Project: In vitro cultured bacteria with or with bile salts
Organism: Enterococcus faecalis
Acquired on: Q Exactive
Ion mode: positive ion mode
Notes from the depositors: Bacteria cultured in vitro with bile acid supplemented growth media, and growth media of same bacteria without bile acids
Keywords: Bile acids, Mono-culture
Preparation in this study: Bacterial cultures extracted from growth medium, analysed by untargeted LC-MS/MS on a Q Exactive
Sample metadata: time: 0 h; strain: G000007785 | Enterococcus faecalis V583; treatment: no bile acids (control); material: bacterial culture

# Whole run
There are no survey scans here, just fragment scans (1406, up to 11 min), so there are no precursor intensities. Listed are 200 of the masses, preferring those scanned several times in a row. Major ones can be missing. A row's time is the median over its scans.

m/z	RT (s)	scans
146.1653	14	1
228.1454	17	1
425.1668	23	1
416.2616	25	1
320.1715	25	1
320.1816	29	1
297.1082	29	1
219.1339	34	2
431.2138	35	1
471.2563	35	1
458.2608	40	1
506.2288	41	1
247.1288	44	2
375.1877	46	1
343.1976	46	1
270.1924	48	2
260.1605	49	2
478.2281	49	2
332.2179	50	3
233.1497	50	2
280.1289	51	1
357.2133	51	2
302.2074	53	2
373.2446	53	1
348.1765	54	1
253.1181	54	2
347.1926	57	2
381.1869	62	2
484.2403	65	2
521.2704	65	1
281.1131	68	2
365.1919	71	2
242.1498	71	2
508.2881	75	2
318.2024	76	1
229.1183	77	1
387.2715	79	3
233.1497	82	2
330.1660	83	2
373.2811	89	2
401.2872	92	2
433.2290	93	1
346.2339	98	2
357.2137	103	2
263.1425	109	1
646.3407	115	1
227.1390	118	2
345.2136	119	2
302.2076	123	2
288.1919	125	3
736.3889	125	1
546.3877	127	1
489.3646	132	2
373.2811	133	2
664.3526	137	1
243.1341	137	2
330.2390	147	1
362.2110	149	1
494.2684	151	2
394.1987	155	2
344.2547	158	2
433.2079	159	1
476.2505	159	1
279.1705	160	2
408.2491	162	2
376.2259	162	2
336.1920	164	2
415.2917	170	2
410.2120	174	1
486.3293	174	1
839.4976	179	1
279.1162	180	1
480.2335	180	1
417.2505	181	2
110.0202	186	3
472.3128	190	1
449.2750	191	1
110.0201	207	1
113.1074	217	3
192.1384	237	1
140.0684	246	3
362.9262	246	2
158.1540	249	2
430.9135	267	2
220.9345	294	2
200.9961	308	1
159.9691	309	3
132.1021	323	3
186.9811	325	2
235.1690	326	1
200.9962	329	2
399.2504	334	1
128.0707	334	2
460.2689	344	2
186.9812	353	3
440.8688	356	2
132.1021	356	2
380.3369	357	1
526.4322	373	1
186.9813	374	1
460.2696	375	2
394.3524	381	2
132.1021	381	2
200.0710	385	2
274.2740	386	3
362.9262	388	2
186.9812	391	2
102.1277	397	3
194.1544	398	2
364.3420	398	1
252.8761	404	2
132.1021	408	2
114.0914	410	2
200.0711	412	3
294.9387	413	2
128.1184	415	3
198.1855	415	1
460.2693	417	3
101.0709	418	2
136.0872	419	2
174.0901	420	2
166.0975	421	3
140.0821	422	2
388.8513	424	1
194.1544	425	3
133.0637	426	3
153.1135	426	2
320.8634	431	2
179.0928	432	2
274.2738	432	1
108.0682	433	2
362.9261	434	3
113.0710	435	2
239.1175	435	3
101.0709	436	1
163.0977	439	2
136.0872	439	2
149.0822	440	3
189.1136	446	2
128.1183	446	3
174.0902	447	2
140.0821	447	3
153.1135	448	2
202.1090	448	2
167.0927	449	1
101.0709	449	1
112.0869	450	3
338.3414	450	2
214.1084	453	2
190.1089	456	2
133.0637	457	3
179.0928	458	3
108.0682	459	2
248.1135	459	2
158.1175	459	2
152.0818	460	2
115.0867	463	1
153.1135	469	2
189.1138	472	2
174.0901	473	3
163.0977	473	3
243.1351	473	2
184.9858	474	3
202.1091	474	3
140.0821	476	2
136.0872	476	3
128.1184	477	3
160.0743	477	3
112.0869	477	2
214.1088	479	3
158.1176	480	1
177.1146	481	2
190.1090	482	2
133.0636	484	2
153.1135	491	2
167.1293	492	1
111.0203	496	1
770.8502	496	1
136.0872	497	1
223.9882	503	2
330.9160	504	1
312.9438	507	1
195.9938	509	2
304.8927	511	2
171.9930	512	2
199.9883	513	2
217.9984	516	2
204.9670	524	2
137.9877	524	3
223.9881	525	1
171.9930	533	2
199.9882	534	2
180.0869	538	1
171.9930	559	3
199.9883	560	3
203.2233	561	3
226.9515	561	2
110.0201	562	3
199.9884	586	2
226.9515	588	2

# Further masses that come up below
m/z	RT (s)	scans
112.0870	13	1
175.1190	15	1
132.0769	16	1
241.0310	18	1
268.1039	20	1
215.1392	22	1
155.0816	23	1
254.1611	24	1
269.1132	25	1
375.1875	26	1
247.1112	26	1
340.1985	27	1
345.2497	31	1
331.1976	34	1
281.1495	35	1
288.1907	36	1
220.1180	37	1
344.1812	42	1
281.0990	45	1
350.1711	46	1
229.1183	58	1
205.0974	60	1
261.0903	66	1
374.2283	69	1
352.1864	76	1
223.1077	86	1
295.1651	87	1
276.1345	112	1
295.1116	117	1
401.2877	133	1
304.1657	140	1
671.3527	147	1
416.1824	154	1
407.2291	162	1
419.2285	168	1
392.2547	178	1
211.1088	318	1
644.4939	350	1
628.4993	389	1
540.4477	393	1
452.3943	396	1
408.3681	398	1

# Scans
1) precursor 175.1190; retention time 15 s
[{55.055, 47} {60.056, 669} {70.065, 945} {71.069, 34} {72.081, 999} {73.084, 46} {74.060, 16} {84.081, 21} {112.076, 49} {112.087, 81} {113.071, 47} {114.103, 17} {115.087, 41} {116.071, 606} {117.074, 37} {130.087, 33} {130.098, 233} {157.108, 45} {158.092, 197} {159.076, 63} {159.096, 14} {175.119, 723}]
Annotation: Arginine, C6H14N4O2, [M+H]+, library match (level 2). SMILES N=C(N)NCCCC(N)C(=O)O. (Organic acids and derivatives / Carboxylic acids and derivatives).
Peaks: 70.065 C4H8N+ | 72.081 C4H10N+ | 112.087 C5H10N3+ (CH5NO2 lost) | 113.071 C5H9N2O+ (CH6N2O lost) | 114.103 C5H12N3+ (CH3NO2 lost) | 115.087 C5H11N2O+ (CH4N2O lost) | 116.071 C5H10NO2+ (CH5N3 lost) | 130.098 C5H12N3O+ (CH3NO lost) | 157.108 C6H13N4O+ (H2O lost) | 158.092 C6H12N3O2+ (NH3 lost) | 175.119 C6H15N4O2+ precursor

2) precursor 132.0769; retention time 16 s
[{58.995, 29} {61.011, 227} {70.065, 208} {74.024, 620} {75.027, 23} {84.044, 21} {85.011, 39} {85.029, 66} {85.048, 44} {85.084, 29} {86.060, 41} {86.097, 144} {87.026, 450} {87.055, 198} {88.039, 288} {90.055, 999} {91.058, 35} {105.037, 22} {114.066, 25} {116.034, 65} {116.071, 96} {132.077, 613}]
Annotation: [M+H]+ of C4H9N3O2; best candidate, uncertain: Creatine, CN(CC(=O)O)C(=N)N. Likely class: Carboxylic acids and derivatives.
Chance of each structure for C4H9N3O2 [M+H]+: Creatine, CN(CC(=O)O)C(=N)N: 0.61 | 2-carbamimidamidopropanoic acid, CC(NC(=N)N)C(=O)O: 0.08 | none of these: 0.31
Peaks: 74.024 C2H4NO2+ (C2H6N2 lost) | 87.055 C3H7N2O+ (CH3NO lost) | 88.039 C3H6NO2+ (CH4N2 lost) | 90.055 C3H8NO2+ (CH2N2 lost) | 132.077 C4H10N3O2+ precursor

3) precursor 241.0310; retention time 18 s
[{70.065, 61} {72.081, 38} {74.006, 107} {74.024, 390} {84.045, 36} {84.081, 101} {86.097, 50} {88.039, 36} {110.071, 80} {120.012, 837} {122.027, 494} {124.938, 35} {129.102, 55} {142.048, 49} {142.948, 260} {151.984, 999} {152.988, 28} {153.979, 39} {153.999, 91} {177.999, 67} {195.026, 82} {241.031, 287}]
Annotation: Level 2: Cystine | C6H12N2O4S2 | [M+H]+ | O=C(O)C(N)CSSCC(N)C(=O)O. Belongs to Organic acids and derivatives / Carboxylic acids and derivatives.
Peaks: 74.006 C2H4NS+ | 74.024 C2H4NO2+ | 88.039 C3H6NO2+ | 120.012 C3H6NO2S+ | 122.027 C3H8NO2S+ | 151.984 C3H6NO2S2+ (C3H7NO2 lost) | 153.999 C3H8NO2S2+ (C3H5NO2 lost) | 177.999 C5H8NO2S2+ (CH5NO2 lost) | 195.026 C5H11N2O2S2+ (CH2O2 lost) | 241.031 C6H13N2O4S2+ precursor

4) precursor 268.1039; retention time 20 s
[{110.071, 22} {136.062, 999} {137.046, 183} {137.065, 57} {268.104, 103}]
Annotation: Best structure, with high confidence: Adenosine, Nc1ncnc2c1ncn2C1OC(CO)C(O)C1O (C10H13N5O4, [M+H]+). Likely class: Purine nucleosides.
Chance of each structure for C10H13N5O4 [M+H]+: Adenosine, Nc1ncnc2c1ncn2C1OC(CO)C(O)C1O: 0.92 | none of these: 0.08
Peaks: 136.062 C5H6N5+ protonated adenine | 137.046 C5H5N4O+ | 268.104 C10H14N5O4+ precursor

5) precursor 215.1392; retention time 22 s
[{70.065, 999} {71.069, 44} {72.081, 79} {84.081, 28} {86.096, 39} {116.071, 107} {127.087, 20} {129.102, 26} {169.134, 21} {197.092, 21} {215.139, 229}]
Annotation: H-Pro-Val-OH, C10H18N2O3, [M+H]+, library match (level 2). SMILES CC(C)C(NC(=O)C1CCCN1)C(=O)O. Compound class: Carboxylic acids and derivatives.
Peaks: 70.065 C4H8N+ pyrrolinium (proline/pyrrolidine immonium) | 72.081 C4H10N+ valine immonium | 84.081 C5H10N+ | 86.096 C5H12N+ | 116.071 C5H10NO2+ (C5H9NO lost) | 129.102 C6H13N2O+ (C4H6O2 lost) | 169.134 C9H17N2O+ (CH2O2 lost) | 215.139 C10H19N2O3+ precursor

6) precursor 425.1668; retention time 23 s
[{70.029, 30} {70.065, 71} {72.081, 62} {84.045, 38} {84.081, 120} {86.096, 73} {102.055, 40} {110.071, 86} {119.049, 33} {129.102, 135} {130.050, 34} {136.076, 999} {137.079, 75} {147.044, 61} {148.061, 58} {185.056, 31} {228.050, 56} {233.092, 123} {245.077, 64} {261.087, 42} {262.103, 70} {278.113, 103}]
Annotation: Tentatively Tyr-Asn-Glu, NC(=O)CC(NC(=O)C(N)Cc1ccc(O)cc1)C(=O)NC(CCC(=O)O)C(=O)O or a related isomer (C18H24N4O8, [M+H]+). Likely class: Polypeptides.
Peaks: 70.065 C4H8N+ | 72.081 C4H10N+ | 84.081 C5H10N+ | 86.096 C5H12N+ | 110.071 C5H8N3+ | 129.102 C6H13N2O+ | 136.076 C8H10NO+ | 147.044 C9H7O2+ | 148.061 C5H10NO4+ | 228.050 C9H10NO6+ | 233.092 C12H13N2O3+ | 245.077 C9H13N2O6+ | 261.087 C13H13N2O4+ | 262.103 C9H16N3O6+ | 278.113 C13H16N3O4+

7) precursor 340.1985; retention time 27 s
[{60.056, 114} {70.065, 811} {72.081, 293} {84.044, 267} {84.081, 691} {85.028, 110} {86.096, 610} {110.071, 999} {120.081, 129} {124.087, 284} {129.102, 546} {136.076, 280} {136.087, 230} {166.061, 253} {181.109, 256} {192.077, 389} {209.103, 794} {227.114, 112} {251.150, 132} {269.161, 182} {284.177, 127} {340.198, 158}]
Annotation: Tentatively CCC(C)C(NC(=O)C(Cc1cnc[nH]1)NC(=O)C(C)N)C(=O)O or a related isomer (C15H25N5O4, [M+H]+). Likely class: Polypeptides.
Chance of each structure for C15H25N5O4 [M+H]+: CCC(C)C(NC(=O)C(Cc1cnc[nH]1)NC(=O)C(C)N)C(=O)O: 0.12 | none of these: 0.88
Peaks: 70.065 C4H8N+ | 72.081 C4H10N+ | 84.044 C4H6NO+ | 84.081 C5H10N+ | 85.028 C4H5O2+ | 86.096 C5H12N+ | 110.071 C5H8N3+ | 120.081 C8H10N+ | 124.087 C6H10N3+ | 129.102 C6H13N2O+ | 136.076 C8H10NO+ | 136.087 C7H10N3+ | 166.061 C7H8N3O2+ | 181.109 C8H13N4O+ | 192.077 C9H10N3O2+ | 209.103 C9H13N4O2+ | 227.114 C9H15N4O3+ | 251.150 C12H19N4O2+ (C3H7NO2 lost) | 269.161 C12H21N4O3+ (C3H5NO lost) | 340.198 C15H26N5O4+ precursor

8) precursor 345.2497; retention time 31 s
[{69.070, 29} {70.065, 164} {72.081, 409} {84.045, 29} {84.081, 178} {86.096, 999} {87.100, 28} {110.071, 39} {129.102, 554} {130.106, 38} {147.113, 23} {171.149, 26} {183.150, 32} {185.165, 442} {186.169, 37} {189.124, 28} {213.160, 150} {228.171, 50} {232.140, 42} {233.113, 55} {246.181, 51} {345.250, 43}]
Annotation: Tentatively Lys-Val-Val, CC(C)C(NC(=O)C(NC(=O)C(N)CCCCN)C(C)C)C(=O)O or a related isomer (C16H32N4O4, [M+H]+). Likely class: Polypeptides.
Chance of each structure for C16H32N4O4 [M+H]+: Lys-Val-Val, CC(C)C(NC(=O)C(NC(=O)C(N)CCCCN)C(C)C)C(=O)O: 0.44 | none of these: 0.56
Peaks: 70.065 C4H8N+ | 72.081 C4H10N+ | 84.081 C5H10N+ | 86.096 C5H12N+ | 129.102 C6H13N2O+ | 185.165 C10H21N2O+ | 213.160 C11H21N2O2+ | 228.171 C11H22N3O2+ | 246.181 C11H24N3O3+ (C5H9NO lost) | 345.250 C16H33N4O4+ precursor

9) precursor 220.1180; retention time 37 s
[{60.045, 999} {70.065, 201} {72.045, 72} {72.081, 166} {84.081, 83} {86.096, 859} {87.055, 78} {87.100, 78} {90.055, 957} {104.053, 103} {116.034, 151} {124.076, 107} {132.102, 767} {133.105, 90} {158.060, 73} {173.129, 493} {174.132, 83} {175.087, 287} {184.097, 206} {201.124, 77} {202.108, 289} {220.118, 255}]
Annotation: Likely pantothenic acid, CC(C)(CO)C(O)C(=O)NCCC(=O)O (C9H17NO5, [M+H]+).
Chance of each structure for C9H17NO5 [M+H]+: pantothenic acid, CC(C)(CO)C(O)C(=O)NCCC(=O)O: 0.81 | none of these: 0.19
Peaks: 60.045 C2H6NO+ | 70.065 C4H8N+ | 72.045 C3H6NO+ | 72.081 C4H10N+ | 84.081 C5H10N+ | 86.096 C5H12N+ | 90.055 C3H8NO2+ | 116.034 C4H6NO3+ | 124.076 C7H10NO+ | 132.102 C6H14NO2+ (C3H4O3 lost) | 184.097 C9H14NO3+ (2 H2O lost) | 202.108 C9H16NO4+ (H2O lost) | 220.118 C9H18NO5+ precursor

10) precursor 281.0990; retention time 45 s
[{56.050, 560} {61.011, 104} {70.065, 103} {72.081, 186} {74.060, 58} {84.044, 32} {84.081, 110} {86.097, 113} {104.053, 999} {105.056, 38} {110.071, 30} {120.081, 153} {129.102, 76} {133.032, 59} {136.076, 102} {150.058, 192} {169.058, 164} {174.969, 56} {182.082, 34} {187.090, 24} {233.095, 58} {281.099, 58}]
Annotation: [M+H]+ of C10H20N2O3S2; probably H-met-met-oh, CSCCC(N)C(=O)NC(CCSC)C(=O)O or a near isomer. Likely class: Carboxylic acids and derivatives.
Peaks: 56.050 C3H6N+ | 61.011 C2H5S+ | 70.065 C4H8N+ | 72.081 C4H10N+ | 74.060 C3H8NO+ | 84.081 C5H10N+ | 86.097 C5H12N+ | 104.053 C4H10NS+ | 120.081 C8H10N+ | 129.102 C6H13N2O+ | 133.032 C5H9O2S+ | 136.076 C8H10NO+ | 150.058 C5H12NO2S+ | 233.095 C9H17N2O3S+ (CH4S lost) | 281.099 C10H21N2O3S2+ precursor

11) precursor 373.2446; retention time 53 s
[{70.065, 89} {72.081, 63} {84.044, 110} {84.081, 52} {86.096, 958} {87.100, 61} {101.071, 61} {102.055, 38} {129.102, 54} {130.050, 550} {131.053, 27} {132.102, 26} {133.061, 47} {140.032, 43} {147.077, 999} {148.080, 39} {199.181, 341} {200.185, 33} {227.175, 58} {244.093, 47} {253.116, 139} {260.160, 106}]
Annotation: Tentatively Ile-Ile-Gln, CCC(C)C(N)C(=O)NC(C(=O)NC(CCC(N)=O)C(=O)O)C(C)CC or a related isomer (C17H32N4O5, [M+H]+).
Chance of each structure for C17H32N4O5 [M+H]+: Ile-Ile-Gln, CCC(C)C(N)C(=O)NC(C(=O)NC(CCC(N)=O)C(=O)O)C(C)CC: 0.12 | Ile-Leu-Gln, CCC(C)C(N)C(=O)NC(CC(C)C)C(=O)NC(CCC(N)=O)C(=O)O: 0.04 | Leu-Leu-Gln, CC(C)CC(N)C(=O)NC(CC(C)C)C(=O)NC(CCC(N)=O)C(=O)O: 0.03 | none of these: 0.81
Peaks: 70.065 C4H8N+ | 72.081 C4H10N+ | 84.044 C4H6NO+ | 84.081 C5H10N+ | 86.096 C5H12N+ | 101.071 C4H9N2O+ | 129.102 C6H13N2O+ | 130.050 C5H8NO3+ | 133.061 C4H9N2O3+ | 147.077 C5H11N2O3+ | 199.181 C11H23N2O+ | 227.175 C12H23N2O2+ | 244.093 C9H14N3O5+ | 260.160 C11H22N3O4+

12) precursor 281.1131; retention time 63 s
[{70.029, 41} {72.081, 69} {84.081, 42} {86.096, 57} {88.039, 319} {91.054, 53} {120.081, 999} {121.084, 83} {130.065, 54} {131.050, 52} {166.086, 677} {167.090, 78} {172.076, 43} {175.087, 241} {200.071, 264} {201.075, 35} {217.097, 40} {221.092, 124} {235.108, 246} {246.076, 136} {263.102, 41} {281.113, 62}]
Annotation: [M+H]+, C13H16N2O5, NC(CC(=O)O)C(O)=NC(Cc1ccccc1)C(=O)O, Asp-Phe [level 2]. Compound class: Organic acids and derivatives / Carboxylic acids and derivatives.
Peaks: 70.029 C3H4NO+ | 88.039 C3H6NO2+ | 91.054 C7H7+ benzyl/tropylium | 120.081 C8H10N+ phenylalanine immonium | 130.065 C9H8N+ | 131.050 C9H7O+ | 166.086 C9H12NO2+ | 172.076 C11H10NO+ | 175.087 C10H11N2O+ | 200.071 C12H10NO2+ | 217.097 C12H13N2O2+ (CH2O2 + H2O lost) | 221.092 C11H13N2O3+ (C2H4O2 lost) | 235.108 C12H15N2O3+ (CH2O2 lost) | 246.076 C13H12NO4+ (H2O + NH3 lost) | 263.102 C13H15N2O4+ (H2O lost) | 281.113 C13H17N2O5+ precursor

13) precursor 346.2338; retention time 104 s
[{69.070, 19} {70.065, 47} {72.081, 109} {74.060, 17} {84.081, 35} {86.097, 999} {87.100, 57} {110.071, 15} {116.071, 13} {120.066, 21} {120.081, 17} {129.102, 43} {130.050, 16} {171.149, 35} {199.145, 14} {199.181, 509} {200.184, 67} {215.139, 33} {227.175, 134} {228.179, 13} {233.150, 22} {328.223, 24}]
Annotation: Tentatively Leu-Leu-Thr, CC(C)CC(N)C(=O)NC(CC(C)C)C(=O)NC(C(=O)O)C(C)O or a related isomer (C16H31N3O5, [M+H]+). Likely class: Polypeptides.
Peaks: 70.065 C4H8N+ | 72.081 C4H10N+ | 86.097 C5H12N+ | 129.102 C6H13N2O+ | 199.181 C11H23N2O+ | 227.175 C12H23N2O2+

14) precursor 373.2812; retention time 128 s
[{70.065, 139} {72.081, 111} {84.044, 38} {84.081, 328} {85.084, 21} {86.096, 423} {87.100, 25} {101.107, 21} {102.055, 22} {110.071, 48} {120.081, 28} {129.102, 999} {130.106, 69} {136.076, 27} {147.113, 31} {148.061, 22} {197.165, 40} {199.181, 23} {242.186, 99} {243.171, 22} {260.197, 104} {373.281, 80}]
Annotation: Tentatively Lys-Ile-Leu, CCC(C)C(NC(=O)C(N)CCCCN)C(=O)NC(CC(C)C)C(=O)O or a related isomer (C18H36N4O4, [M+H]+). Likely class: Polypeptides.
Peaks: 70.065 C4H8N+ | 72.081 C4H10N+ | 84.081 C5H10N+ | 86.096 C5H12N+ | 110.071 C5H8N3+ | 129.102 C6H13N2O+ | 242.186 C12H24N3O2+ | 260.197 C12H26N3O3+ | 373.281 C18H37N4O4+ precursor

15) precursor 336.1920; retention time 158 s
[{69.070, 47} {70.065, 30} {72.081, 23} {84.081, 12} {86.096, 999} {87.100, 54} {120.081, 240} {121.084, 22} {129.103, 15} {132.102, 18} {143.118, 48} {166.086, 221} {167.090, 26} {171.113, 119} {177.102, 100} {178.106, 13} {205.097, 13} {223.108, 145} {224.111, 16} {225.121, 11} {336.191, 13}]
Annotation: Tentatively Ile-Gly-Phe, CCC(C)C(N)C(=O)NCC(=O)NC(Cc1ccccc1)C(=O)O or a related isomer (C17H25N3O4, [M+H]+). Likely class: Polypeptides.
Peaks: 69.070 C5H9+ | 86.096 C5H12N+ | 120.081 C8H10N+ | 143.118 C7H15N2O+ | 166.086 C9H12NO2+ | 171.113 C8H15N2O2+ | 177.102 C10H13N2O+ | 223.108 C11H15N2O3+ | 336.191 C17H26N3O4+ precursor

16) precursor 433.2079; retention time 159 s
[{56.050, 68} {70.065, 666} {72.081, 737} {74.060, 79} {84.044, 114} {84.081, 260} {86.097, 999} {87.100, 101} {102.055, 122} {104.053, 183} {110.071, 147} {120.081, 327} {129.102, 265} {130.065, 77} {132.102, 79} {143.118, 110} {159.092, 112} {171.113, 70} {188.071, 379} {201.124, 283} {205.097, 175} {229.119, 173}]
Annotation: Tentatively CC(C)C(N)C(=O)NC(CCC(=O)O)C(=O)NC(Cc1c[nH]c2ccccc12)C(=O)O or a related isomer (C21H28N4O6, [M+H]+). Likely class: Polypeptides.
Chance of each structure for C21H28N4O6 [M+H]+: CC(C)C(N)C(=O)NC(CCC(=O)O)C(=O)NC(Cc1c[nH]c2ccccc12)C(=O)O: 0.34 | CC(C)C(NC(=O)C(N)CCC(=O)O)C(=O)NC(Cc1c[nH]c2ccccc12)C(=O)O: 0.07 | none of these: 0.59
Peaks: 56.050 C3H6N+ | 70.065 C4H8N+ | 72.081 C4H10N+ | 74.060 C3H8NO+ | 84.044 C4H6NO+ | 84.081 C5H10N+ | 86.097 C5H12N+ | 102.055 C4H8NO2+ | 110.071 C5H8N3+ | 120.081 C8H10N+ | 129.102 C6H13N2O+ | 130.065 C9H8N+ | 132.102 C6H14NO2+ | 143.118 C7H15N2O+ | 159.092 C10H11N2+ | 171.113 C8H15N2O2+ | 188.071 C11H10NO2+ | 201.124 C9H17N2O3+ | 205.097 C11H13N2O2+ | 229.119 C10H17N2O4+

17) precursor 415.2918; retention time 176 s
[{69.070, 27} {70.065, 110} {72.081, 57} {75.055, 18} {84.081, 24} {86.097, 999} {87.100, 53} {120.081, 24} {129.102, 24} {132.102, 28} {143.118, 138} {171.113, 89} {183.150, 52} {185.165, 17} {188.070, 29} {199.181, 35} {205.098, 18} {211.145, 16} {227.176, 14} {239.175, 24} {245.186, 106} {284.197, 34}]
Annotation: Tentatively CC(C)CC(NC(=O)C(CC(C)C)NC(=O)C(NC(=O)C(C)N)C(C)C)C(=O)O or a related isomer (C20H38N4O5, [M+H]+). Likely class: Polypeptides.
Peaks: 70.065 C4H8N+ | 72.081 C4H10N+ | 86.097 C5H12N+ | 143.118 C7H15N2O+ | 171.113 C8H15N2O2+ | 183.150 C10H19N2O+ | 245.186 C12H25N2O3+

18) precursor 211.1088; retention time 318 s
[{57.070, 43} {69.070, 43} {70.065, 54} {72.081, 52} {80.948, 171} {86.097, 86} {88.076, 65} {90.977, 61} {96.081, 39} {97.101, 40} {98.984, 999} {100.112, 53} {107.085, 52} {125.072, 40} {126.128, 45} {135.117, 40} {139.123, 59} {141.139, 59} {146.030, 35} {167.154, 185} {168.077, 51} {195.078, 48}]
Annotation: Tentatively Di-n-butyl phosphate, CCCCOP(=O)(O)OCCCC or a related isomer (C8H19O4P, [M+H]+). Likely class: Organic phosphoric acids and derivatives.
Chance of each structure for C8H19O4P [M+H]+: Di-n-butyl phosphate, CCCCOP(=O)(O)OCCCC: 0.40 | 2-Ethylhexyl dihydrogen phosphate, CCCCC(CC)COP(=O)(O)O: 0.08 | Octyl dihydrogen phosphate, CCCCCCCCOP(=O)(O)O: 0.06 | none of these: 0.46
Peaks: 57.070 C4H9+ | 69.070 C5H9+ | 97.101 C7H13+ | 98.984 H4O4P+ | 107.085 C8H11+ | 195.078 C7H16O4P+ (CH4 lost)

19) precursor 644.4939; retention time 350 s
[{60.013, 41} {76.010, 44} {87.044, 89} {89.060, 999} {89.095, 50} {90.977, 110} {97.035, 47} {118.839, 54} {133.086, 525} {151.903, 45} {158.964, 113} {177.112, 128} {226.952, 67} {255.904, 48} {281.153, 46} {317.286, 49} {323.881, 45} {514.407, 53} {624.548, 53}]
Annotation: Tentatively CCCCCCCCCCCCOCCOCCOCCOCCOCCOCCOCCOCCOCCOCCO or a related isomer (C32H66O11, [M+NH4]+). Likely class: Organooxygen compounds.
Peaks: 87.044 C4H7O2+ | 89.060 C4H9O2+ | 89.095 C5H13O+ | 133.086 C6H13O3+ | 177.112 C8H17O4+ | 281.153 C19H21O2+

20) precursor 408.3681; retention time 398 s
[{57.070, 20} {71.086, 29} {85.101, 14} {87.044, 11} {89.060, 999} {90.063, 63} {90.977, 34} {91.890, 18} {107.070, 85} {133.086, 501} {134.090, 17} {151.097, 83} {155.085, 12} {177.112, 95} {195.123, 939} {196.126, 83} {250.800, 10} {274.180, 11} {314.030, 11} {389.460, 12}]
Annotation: Tentatively 2-[2-[2-(2-tetradecoxyethoxy)ethoxy]ethoxy]ethanol, CCCCCCCCCCCCCCOCCOCCOCCOCCO or a related isomer (C22H46O5, [M+NH4]+). Likely class: Organooxygen compounds.
Peaks: 107.070 C4H11O3+ | 151.097 C6H15O4+ | 195.123 C8H19O5+

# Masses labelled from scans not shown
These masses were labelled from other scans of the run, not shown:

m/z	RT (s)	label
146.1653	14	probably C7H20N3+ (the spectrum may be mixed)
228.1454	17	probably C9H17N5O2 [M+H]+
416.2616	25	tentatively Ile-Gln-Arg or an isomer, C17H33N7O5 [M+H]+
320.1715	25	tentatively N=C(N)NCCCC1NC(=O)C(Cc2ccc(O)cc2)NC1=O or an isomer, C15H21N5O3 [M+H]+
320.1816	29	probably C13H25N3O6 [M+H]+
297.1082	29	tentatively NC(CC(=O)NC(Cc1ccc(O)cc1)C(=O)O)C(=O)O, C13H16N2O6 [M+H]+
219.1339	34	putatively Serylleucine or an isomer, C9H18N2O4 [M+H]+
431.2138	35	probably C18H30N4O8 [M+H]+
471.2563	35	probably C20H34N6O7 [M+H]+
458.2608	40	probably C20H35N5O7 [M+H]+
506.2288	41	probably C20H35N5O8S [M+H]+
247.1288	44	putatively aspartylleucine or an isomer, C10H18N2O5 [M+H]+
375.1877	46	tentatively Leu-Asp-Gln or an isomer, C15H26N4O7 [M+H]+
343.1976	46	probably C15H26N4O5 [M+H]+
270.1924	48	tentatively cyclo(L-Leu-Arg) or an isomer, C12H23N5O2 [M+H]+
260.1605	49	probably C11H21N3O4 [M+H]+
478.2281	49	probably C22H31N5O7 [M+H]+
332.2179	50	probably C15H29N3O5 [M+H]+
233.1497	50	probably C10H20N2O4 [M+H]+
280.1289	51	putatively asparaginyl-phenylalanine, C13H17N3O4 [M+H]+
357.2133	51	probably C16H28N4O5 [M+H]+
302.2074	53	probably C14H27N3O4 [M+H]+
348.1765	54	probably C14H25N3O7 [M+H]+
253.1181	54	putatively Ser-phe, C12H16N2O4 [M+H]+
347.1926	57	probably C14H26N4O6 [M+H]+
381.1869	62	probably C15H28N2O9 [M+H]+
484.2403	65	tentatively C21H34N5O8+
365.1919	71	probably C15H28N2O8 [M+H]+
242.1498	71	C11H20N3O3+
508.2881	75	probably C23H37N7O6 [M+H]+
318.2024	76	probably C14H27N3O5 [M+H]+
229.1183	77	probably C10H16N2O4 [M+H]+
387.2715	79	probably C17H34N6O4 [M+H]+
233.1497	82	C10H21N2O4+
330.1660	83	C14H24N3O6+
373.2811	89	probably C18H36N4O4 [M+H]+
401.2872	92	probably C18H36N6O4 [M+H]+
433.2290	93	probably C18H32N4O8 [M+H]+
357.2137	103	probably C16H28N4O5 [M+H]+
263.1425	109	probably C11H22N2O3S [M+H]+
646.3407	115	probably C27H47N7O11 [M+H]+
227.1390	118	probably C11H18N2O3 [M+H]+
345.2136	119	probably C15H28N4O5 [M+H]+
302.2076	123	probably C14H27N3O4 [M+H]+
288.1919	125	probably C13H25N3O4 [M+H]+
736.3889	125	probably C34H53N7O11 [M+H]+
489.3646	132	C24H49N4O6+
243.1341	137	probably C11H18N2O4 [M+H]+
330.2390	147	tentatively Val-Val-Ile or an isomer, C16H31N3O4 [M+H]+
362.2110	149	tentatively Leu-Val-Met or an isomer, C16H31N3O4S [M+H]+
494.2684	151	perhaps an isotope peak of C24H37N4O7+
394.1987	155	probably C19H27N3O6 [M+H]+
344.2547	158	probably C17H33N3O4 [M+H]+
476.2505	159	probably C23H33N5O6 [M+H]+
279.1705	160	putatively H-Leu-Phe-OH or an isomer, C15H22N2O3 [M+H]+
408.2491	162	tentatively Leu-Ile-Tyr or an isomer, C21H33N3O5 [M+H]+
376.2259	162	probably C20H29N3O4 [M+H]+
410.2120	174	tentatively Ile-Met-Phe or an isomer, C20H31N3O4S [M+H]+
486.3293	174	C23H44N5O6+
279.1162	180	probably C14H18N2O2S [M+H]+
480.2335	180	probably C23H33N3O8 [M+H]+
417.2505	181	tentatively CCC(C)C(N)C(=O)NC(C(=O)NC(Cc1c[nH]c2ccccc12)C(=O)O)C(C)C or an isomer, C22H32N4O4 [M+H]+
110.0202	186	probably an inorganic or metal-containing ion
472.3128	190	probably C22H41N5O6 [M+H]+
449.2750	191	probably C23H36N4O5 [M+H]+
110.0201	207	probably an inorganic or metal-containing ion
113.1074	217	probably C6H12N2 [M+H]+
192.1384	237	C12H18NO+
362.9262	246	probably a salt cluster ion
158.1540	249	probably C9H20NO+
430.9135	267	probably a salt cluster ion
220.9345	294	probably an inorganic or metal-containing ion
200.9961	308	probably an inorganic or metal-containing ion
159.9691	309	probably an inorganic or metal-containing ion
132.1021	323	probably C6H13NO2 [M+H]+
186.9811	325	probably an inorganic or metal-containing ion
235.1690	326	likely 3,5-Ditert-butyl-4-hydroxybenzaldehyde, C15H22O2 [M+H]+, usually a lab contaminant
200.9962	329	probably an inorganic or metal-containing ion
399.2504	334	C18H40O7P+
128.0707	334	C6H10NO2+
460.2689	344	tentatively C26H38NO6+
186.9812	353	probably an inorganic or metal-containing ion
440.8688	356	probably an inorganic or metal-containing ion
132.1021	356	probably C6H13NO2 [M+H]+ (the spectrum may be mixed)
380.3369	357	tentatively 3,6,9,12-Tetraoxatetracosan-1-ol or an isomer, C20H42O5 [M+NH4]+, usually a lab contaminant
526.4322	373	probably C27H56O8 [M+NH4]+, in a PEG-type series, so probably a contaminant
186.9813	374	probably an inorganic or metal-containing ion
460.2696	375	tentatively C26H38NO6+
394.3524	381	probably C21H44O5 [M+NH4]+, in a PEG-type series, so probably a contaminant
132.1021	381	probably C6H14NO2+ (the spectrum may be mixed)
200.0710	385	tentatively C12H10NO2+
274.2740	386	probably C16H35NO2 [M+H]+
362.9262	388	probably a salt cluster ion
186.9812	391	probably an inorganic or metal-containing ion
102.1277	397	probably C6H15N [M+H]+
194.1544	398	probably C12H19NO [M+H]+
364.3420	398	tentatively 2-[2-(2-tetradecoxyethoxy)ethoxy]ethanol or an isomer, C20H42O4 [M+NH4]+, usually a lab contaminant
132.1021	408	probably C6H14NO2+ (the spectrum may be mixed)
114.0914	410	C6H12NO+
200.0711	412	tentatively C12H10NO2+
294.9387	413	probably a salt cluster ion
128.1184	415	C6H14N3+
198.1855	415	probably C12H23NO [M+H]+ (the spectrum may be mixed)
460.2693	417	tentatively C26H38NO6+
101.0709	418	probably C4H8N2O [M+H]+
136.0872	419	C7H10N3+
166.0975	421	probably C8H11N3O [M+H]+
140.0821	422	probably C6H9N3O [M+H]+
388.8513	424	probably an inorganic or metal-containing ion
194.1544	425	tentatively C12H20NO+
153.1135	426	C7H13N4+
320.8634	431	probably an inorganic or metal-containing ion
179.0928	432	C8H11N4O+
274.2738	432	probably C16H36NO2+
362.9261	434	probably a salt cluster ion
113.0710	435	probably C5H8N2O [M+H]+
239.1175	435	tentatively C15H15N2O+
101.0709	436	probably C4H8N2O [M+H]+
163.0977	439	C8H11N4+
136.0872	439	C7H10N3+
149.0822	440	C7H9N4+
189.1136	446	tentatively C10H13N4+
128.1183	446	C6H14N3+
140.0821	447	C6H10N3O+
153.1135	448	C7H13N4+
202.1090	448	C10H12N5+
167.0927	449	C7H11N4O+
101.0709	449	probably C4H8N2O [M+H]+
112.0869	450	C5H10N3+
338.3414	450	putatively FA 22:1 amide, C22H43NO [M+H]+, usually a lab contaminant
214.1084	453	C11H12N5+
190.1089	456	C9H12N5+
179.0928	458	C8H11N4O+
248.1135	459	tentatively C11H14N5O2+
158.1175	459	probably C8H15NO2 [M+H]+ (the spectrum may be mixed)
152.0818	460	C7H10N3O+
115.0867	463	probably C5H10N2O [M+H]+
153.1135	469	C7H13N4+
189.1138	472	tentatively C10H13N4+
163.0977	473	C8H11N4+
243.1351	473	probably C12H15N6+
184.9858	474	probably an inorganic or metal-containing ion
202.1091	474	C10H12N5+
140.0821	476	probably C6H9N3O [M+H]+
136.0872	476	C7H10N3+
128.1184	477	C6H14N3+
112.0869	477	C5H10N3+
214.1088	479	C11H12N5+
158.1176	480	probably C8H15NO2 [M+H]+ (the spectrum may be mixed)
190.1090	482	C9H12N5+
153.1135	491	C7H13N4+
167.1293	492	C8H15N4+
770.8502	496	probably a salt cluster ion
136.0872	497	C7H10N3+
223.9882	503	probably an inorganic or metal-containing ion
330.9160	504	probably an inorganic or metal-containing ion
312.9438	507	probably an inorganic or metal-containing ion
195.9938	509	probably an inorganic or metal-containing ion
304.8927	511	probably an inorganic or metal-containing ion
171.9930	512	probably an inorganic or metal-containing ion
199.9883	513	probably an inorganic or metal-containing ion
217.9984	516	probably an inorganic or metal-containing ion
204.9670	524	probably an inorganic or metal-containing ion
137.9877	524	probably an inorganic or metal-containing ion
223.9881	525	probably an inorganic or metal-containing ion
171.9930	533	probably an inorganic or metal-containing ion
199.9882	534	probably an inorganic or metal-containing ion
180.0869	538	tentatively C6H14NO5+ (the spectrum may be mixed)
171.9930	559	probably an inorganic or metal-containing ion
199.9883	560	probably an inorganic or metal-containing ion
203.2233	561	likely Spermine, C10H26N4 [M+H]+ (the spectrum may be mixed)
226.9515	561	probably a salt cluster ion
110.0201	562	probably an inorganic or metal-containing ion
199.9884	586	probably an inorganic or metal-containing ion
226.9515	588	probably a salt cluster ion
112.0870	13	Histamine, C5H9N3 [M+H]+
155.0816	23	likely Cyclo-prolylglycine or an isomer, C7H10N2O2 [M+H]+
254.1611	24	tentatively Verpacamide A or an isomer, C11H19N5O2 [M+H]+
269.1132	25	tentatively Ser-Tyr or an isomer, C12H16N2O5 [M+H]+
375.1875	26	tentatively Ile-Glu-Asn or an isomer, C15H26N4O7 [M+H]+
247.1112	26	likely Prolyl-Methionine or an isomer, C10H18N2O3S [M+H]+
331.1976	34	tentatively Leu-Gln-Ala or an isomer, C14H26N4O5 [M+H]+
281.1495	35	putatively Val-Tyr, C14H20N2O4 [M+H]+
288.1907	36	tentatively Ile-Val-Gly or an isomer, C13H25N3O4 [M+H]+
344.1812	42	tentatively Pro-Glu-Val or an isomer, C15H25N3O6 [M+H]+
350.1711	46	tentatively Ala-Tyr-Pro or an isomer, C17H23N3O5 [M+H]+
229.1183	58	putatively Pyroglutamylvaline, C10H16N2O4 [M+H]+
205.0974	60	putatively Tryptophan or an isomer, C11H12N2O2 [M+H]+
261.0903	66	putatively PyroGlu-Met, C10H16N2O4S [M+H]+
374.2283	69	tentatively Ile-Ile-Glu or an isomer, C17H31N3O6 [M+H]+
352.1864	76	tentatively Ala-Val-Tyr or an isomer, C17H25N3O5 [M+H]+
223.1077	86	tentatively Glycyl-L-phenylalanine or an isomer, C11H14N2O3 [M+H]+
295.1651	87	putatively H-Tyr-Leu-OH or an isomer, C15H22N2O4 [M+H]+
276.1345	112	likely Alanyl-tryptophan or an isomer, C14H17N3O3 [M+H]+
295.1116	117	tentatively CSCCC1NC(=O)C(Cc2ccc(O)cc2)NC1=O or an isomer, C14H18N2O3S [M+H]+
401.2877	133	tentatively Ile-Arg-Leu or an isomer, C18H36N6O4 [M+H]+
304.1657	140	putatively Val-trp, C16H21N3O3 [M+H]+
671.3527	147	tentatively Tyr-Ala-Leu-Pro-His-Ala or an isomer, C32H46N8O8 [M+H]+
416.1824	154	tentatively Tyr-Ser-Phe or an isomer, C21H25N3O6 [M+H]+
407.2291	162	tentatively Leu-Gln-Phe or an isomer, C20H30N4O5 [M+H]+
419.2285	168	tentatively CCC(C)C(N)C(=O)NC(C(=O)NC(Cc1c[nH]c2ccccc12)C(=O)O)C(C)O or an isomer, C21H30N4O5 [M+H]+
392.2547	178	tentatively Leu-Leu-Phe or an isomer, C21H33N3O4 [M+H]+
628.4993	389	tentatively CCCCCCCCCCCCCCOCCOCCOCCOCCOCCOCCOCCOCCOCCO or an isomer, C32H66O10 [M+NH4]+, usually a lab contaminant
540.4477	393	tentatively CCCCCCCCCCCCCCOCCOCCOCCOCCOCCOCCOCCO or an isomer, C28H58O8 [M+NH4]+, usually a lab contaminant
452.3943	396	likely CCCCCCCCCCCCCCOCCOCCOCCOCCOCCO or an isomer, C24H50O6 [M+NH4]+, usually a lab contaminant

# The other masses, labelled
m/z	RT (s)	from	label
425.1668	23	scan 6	tentatively Tyr-Asn-Glu or an isomer, C18H24N4O8 [M+H]+
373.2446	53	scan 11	tentatively Ile-Ile-Gln or an isomer, C17H32N4O5 [M+H]+
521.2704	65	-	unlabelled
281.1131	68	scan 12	putatively Asp-Phe, C13H16N2O5 [M+H]+
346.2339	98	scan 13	tentatively Leu-Leu-Thr or an isomer, C16H31N3O5 [M+H]+
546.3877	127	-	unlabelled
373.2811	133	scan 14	tentatively Lys-Ile-Leu or an isomer, C18H36N4O4 [M+H]+
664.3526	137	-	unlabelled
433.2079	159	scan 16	tentatively CC(C)C(N)C(=O)NC(CCC(=O)O)C(=O)NC(Cc1c[nH]c2ccccc12)C(=O)O or an isomer, C21H28N4O6 [M+H]+
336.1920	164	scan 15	tentatively Ile-Gly-Phe or an isomer, C17H25N3O4 [M+H]+
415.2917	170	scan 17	tentatively CC(C)CC(NC(=O)C(CC(C)C)NC(=O)C(NC(=O)C(C)N)C(C)C)C(=O)O or an isomer, C20H38N4O5 [M+H]+
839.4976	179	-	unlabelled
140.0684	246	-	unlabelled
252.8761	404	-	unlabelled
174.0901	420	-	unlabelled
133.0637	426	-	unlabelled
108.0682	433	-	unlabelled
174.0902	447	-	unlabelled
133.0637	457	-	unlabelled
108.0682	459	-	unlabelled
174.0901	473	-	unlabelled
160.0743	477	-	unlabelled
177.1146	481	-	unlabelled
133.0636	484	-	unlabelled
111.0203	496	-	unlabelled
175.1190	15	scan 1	putatively Arginine, C6H14N4O2 [M+H]+
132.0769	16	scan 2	tentatively Creatine, C4H9N3O2 [M+H]+
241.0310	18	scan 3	putatively Cystine, C6H12N2O4S2 [M+H]+
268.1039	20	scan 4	Adenosine, C10H13N5O4 [M+H]+
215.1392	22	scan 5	putatively H-Pro-Val-OH, C10H18N2O3 [M+H]+
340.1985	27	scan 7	tentatively CCC(C)C(NC(=O)C(Cc1cnc[nH]1)NC(=O)C(C)N)C(=O)O or an isomer, C15H25N5O4 [M+H]+
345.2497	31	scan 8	tentatively Lys-Val-Val or an isomer, C16H32N4O4 [M+H]+
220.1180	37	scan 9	likely pantothenic acid, C9H17NO5 [M+H]+
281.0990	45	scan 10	likely H-met-met-oh or an isomer, C10H20N2O3S2 [M+H]+
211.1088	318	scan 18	tentatively Di-n-butyl phosphate or an isomer, C8H19O4P [M+H]+, usually a lab contaminant
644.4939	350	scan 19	tentatively CCCCCCCCCCCCOCCOCCOCCOCCOCCOCCOCCOCCOCCOCCO or an isomer, C32H66O11 [M+NH4]+, usually a lab contaminant
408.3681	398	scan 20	tentatively 2-[2-[2-(2-tetradecoxyethoxy)ethoxy]ethoxy]ethanol or an isomer, C22H46O5 [M+NH4]+, usually a lab contaminant

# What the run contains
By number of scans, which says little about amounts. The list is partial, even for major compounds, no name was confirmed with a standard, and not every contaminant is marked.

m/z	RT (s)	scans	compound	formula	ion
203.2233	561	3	likely Spermine (the spectrum may be mixed)	C10H26N4	[M+H]+
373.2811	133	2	tentatively Lys-Ile-Leu or an isomer	C18H36N4O4	[M+H]+
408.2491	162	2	tentatively Leu-Ile-Tyr or an isomer	C21H33N3O5	[M+H]+
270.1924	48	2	tentatively cyclo(L-Leu-Arg) or an isomer	C12H23N5O2	[M+H]+
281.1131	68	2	putatively Asp-Phe	C13H16N2O5	[M+H]+
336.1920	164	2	tentatively Ile-Gly-Phe or an isomer	C17H25N3O4	[M+H]+
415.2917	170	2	tentatively CC(C)CC(NC(=O)C(CC(C)C)NC(=O)C(NC(=O)C(C)N)C(C)C)C(=O)O or an isomer	C20H38N4O5	[M+H]+
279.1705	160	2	putatively H-Leu-Phe-OH or an isomer	C15H22N2O3	[M+H]+
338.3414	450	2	putatively FA 22:1 amide, usually a lab contaminant	C22H43NO	[M+H]+
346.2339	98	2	tentatively Leu-Leu-Thr or an isomer	C16H31N3O5	[M+H]+
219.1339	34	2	putatively Serylleucine or an isomer	C9H18N2O4	[M+H]+
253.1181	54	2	putatively Ser-phe	C12H16N2O4	[M+H]+
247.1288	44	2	putatively aspartylleucine or an isomer	C10H18N2O5	[M+H]+
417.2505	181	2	tentatively CCC(C)C(N)C(=O)NC(C(=O)NC(Cc1c[nH]c2ccccc12)C(=O)O)C(C)C or an isomer	C22H32N4O4	[M+H]+
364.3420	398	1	tentatively 2-[2-(2-tetradecoxyethoxy)ethoxy]ethanol or an isomer, usually a lab contaminant	C20H42O4	[M+NH4]+
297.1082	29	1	tentatively NC(CC(=O)NC(Cc1ccc(O)cc1)C(=O)O)C(=O)O	C13H16N2O6	[M+H]+
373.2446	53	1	tentatively Ile-Ile-Gln or an isomer	C17H32N4O5	[M+H]+
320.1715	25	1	tentatively N=C(N)NCCCC1NC(=O)C(Cc2ccc(O)cc2)NC1=O or an isomer	C15H21N5O3	[M+H]+
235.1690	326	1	likely 3,5-Ditert-butyl-4-hydroxybenzaldehyde, usually a lab contaminant	C15H22O2	[M+H]+
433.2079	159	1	tentatively CC(C)C(N)C(=O)NC(CCC(=O)O)C(=O)NC(Cc1c[nH]c2ccccc12)C(=O)O or an isomer	C21H28N4O6	[M+H]+
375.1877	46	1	tentatively Leu-Asp-Gln or an isomer	C15H26N4O7	[M+H]+
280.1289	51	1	putatively asparaginyl-phenylalanine	C13H17N3O4	[M+H]+
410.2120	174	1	tentatively Ile-Met-Phe or an isomer	C20H31N3O4S	[M+H]+
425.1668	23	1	tentatively Tyr-Asn-Glu or an isomer	C18H24N4O8	[M+H]+
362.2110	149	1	tentatively Leu-Val-Met or an isomer	C16H31N3O4S	[M+H]+
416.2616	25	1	tentatively Ile-Gln-Arg or an isomer	C17H33N7O5	[M+H]+
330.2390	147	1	tentatively Val-Val-Ile or an isomer	C16H31N3O4	[M+H]+
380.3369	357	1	tentatively 3,6,9,12-Tetraoxatetracosan-1-ol or an isomer, usually a lab contaminant	C20H42O5	[M+NH4]+
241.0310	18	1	putatively Cystine	C6H12N2O4S2	[M+H]+
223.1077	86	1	tentatively Glycyl-L-phenylalanine or an isomer	C11H14N2O3	[M+H]+
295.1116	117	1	tentatively CSCCC1NC(=O)C(Cc2ccc(O)cc2)NC1=O or an isomer	C14H18N2O3S	[M+H]+
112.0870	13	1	Histamine	C5H9N3	[M+H]+
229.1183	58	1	putatively Pyroglutamylvaline	C10H16N2O4	[M+H]+
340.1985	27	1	tentatively CCC(C)C(NC(=O)C(Cc1cnc[nH]1)NC(=O)C(C)N)C(=O)O or an isomer	C15H25N5O4	[M+H]+
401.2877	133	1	tentatively Ile-Arg-Leu or an isomer	C18H36N6O4	[M+H]+
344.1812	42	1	tentatively Pro-Glu-Val or an isomer	C15H25N3O6	[M+H]+
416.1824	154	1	tentatively Tyr-Ser-Phe or an isomer	C21H25N3O6	[M+H]+
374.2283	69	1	tentatively Ile-Ile-Glu or an isomer	C17H31N3O6	[M+H]+
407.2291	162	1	tentatively Leu-Gln-Phe or an isomer	C20H30N4O5	[M+H]+
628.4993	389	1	tentatively CCCCCCCCCCCCCCOCCOCCOCCOCCOCCOCCOCCOCCOCCO or an isomer, usually a lab contaminant	C32H66O10	[M+NH4]+
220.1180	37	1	likely pantothenic acid	C9H17NO5	[M+H]+
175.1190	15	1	putatively Arginine	C6H14N4O2	[M+H]+
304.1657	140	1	putatively Val-trp	C16H21N3O3	[M+H]+
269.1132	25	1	tentatively Ser-Tyr or an isomer	C12H16N2O5	[M+H]+
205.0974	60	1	putatively Tryptophan or an isomer	C11H12N2O2	[M+H]+
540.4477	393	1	tentatively CCCCCCCCCCCCCCOCCOCCOCCOCCOCCOCCOCCO or an isomer, usually a lab contaminant	C28H58O8	[M+NH4]+
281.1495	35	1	putatively Val-Tyr	C14H20N2O4	[M+H]+
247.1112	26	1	likely Prolyl-Methionine or an isomer	C10H18N2O3S	[M+H]+
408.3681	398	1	tentatively 2-[2-[2-(2-tetradecoxyethoxy)ethoxy]ethoxy]ethanol or an isomer, usually a lab contaminant	C22H46O5	[M+NH4]+
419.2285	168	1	tentatively CCC(C)C(N)C(=O)NC(C(=O)NC(Cc1c[nH]c2ccccc12)C(=O)O)C(C)O or an isomer	C21H30N4O5	[M+H]+
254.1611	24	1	tentatively Verpacamide A or an isomer	C11H19N5O2	[M+H]+
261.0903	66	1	putatively PyroGlu-Met	C10H16N2O4S	[M+H]+
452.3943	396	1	likely CCCCCCCCCCCCCCOCCOCCOCCOCCOCCO or an isomer, usually a lab contaminant	C24H50O6	[M+NH4]+
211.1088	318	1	tentatively Di-n-butyl phosphate or an isomer, usually a lab contaminant	C8H19O4P	[M+H]+
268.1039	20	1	Adenosine	C10H13N5O4	[M+H]+
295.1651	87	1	putatively H-Tyr-Leu-OH or an isomer	C15H22N2O4	[M+H]+
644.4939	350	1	tentatively CCCCCCCCCCCCOCCOCCOCCOCCOCCOCCOCCOCCOCCOCCO or an isomer, usually a lab contaminant	C32H66O11	[M+NH4]+
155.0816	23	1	likely Cyclo-prolylglycine or an isomer	C7H10N2O2	[M+H]+
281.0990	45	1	likely H-met-met-oh or an isomer	C10H20N2O3S2	[M+H]+
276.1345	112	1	likely Alanyl-tryptophan or an isomer	C14H17N3O3	[M+H]+
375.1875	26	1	tentatively Ile-Glu-Asn or an isomer	C15H26N4O7	[M+H]+
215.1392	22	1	putatively H-Pro-Val-OH	C10H18N2O3	[M+H]+
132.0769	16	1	tentatively Creatine	C4H9N3O2	[M+H]+
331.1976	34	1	tentatively Leu-Gln-Ala or an isomer	C14H26N4O5	[M+H]+
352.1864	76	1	tentatively Ala-Val-Tyr or an isomer	C17H25N3O5	[M+H]+
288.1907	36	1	tentatively Ile-Val-Gly or an isomer	C13H25N3O4	[M+H]+
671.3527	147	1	tentatively Tyr-Ala-Leu-Pro-His-Ala or an isomer	C32H46N8O8	[M+H]+
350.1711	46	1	tentatively Ala-Tyr-Pro or an isomer	C17H23N3O5	[M+H]+
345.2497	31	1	tentatively Lys-Val-Val or an isomer	C16H32N4O4	[M+H]+
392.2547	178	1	tentatively Leu-Leu-Phe or an isomer	C21H33N3O4	[M+H]+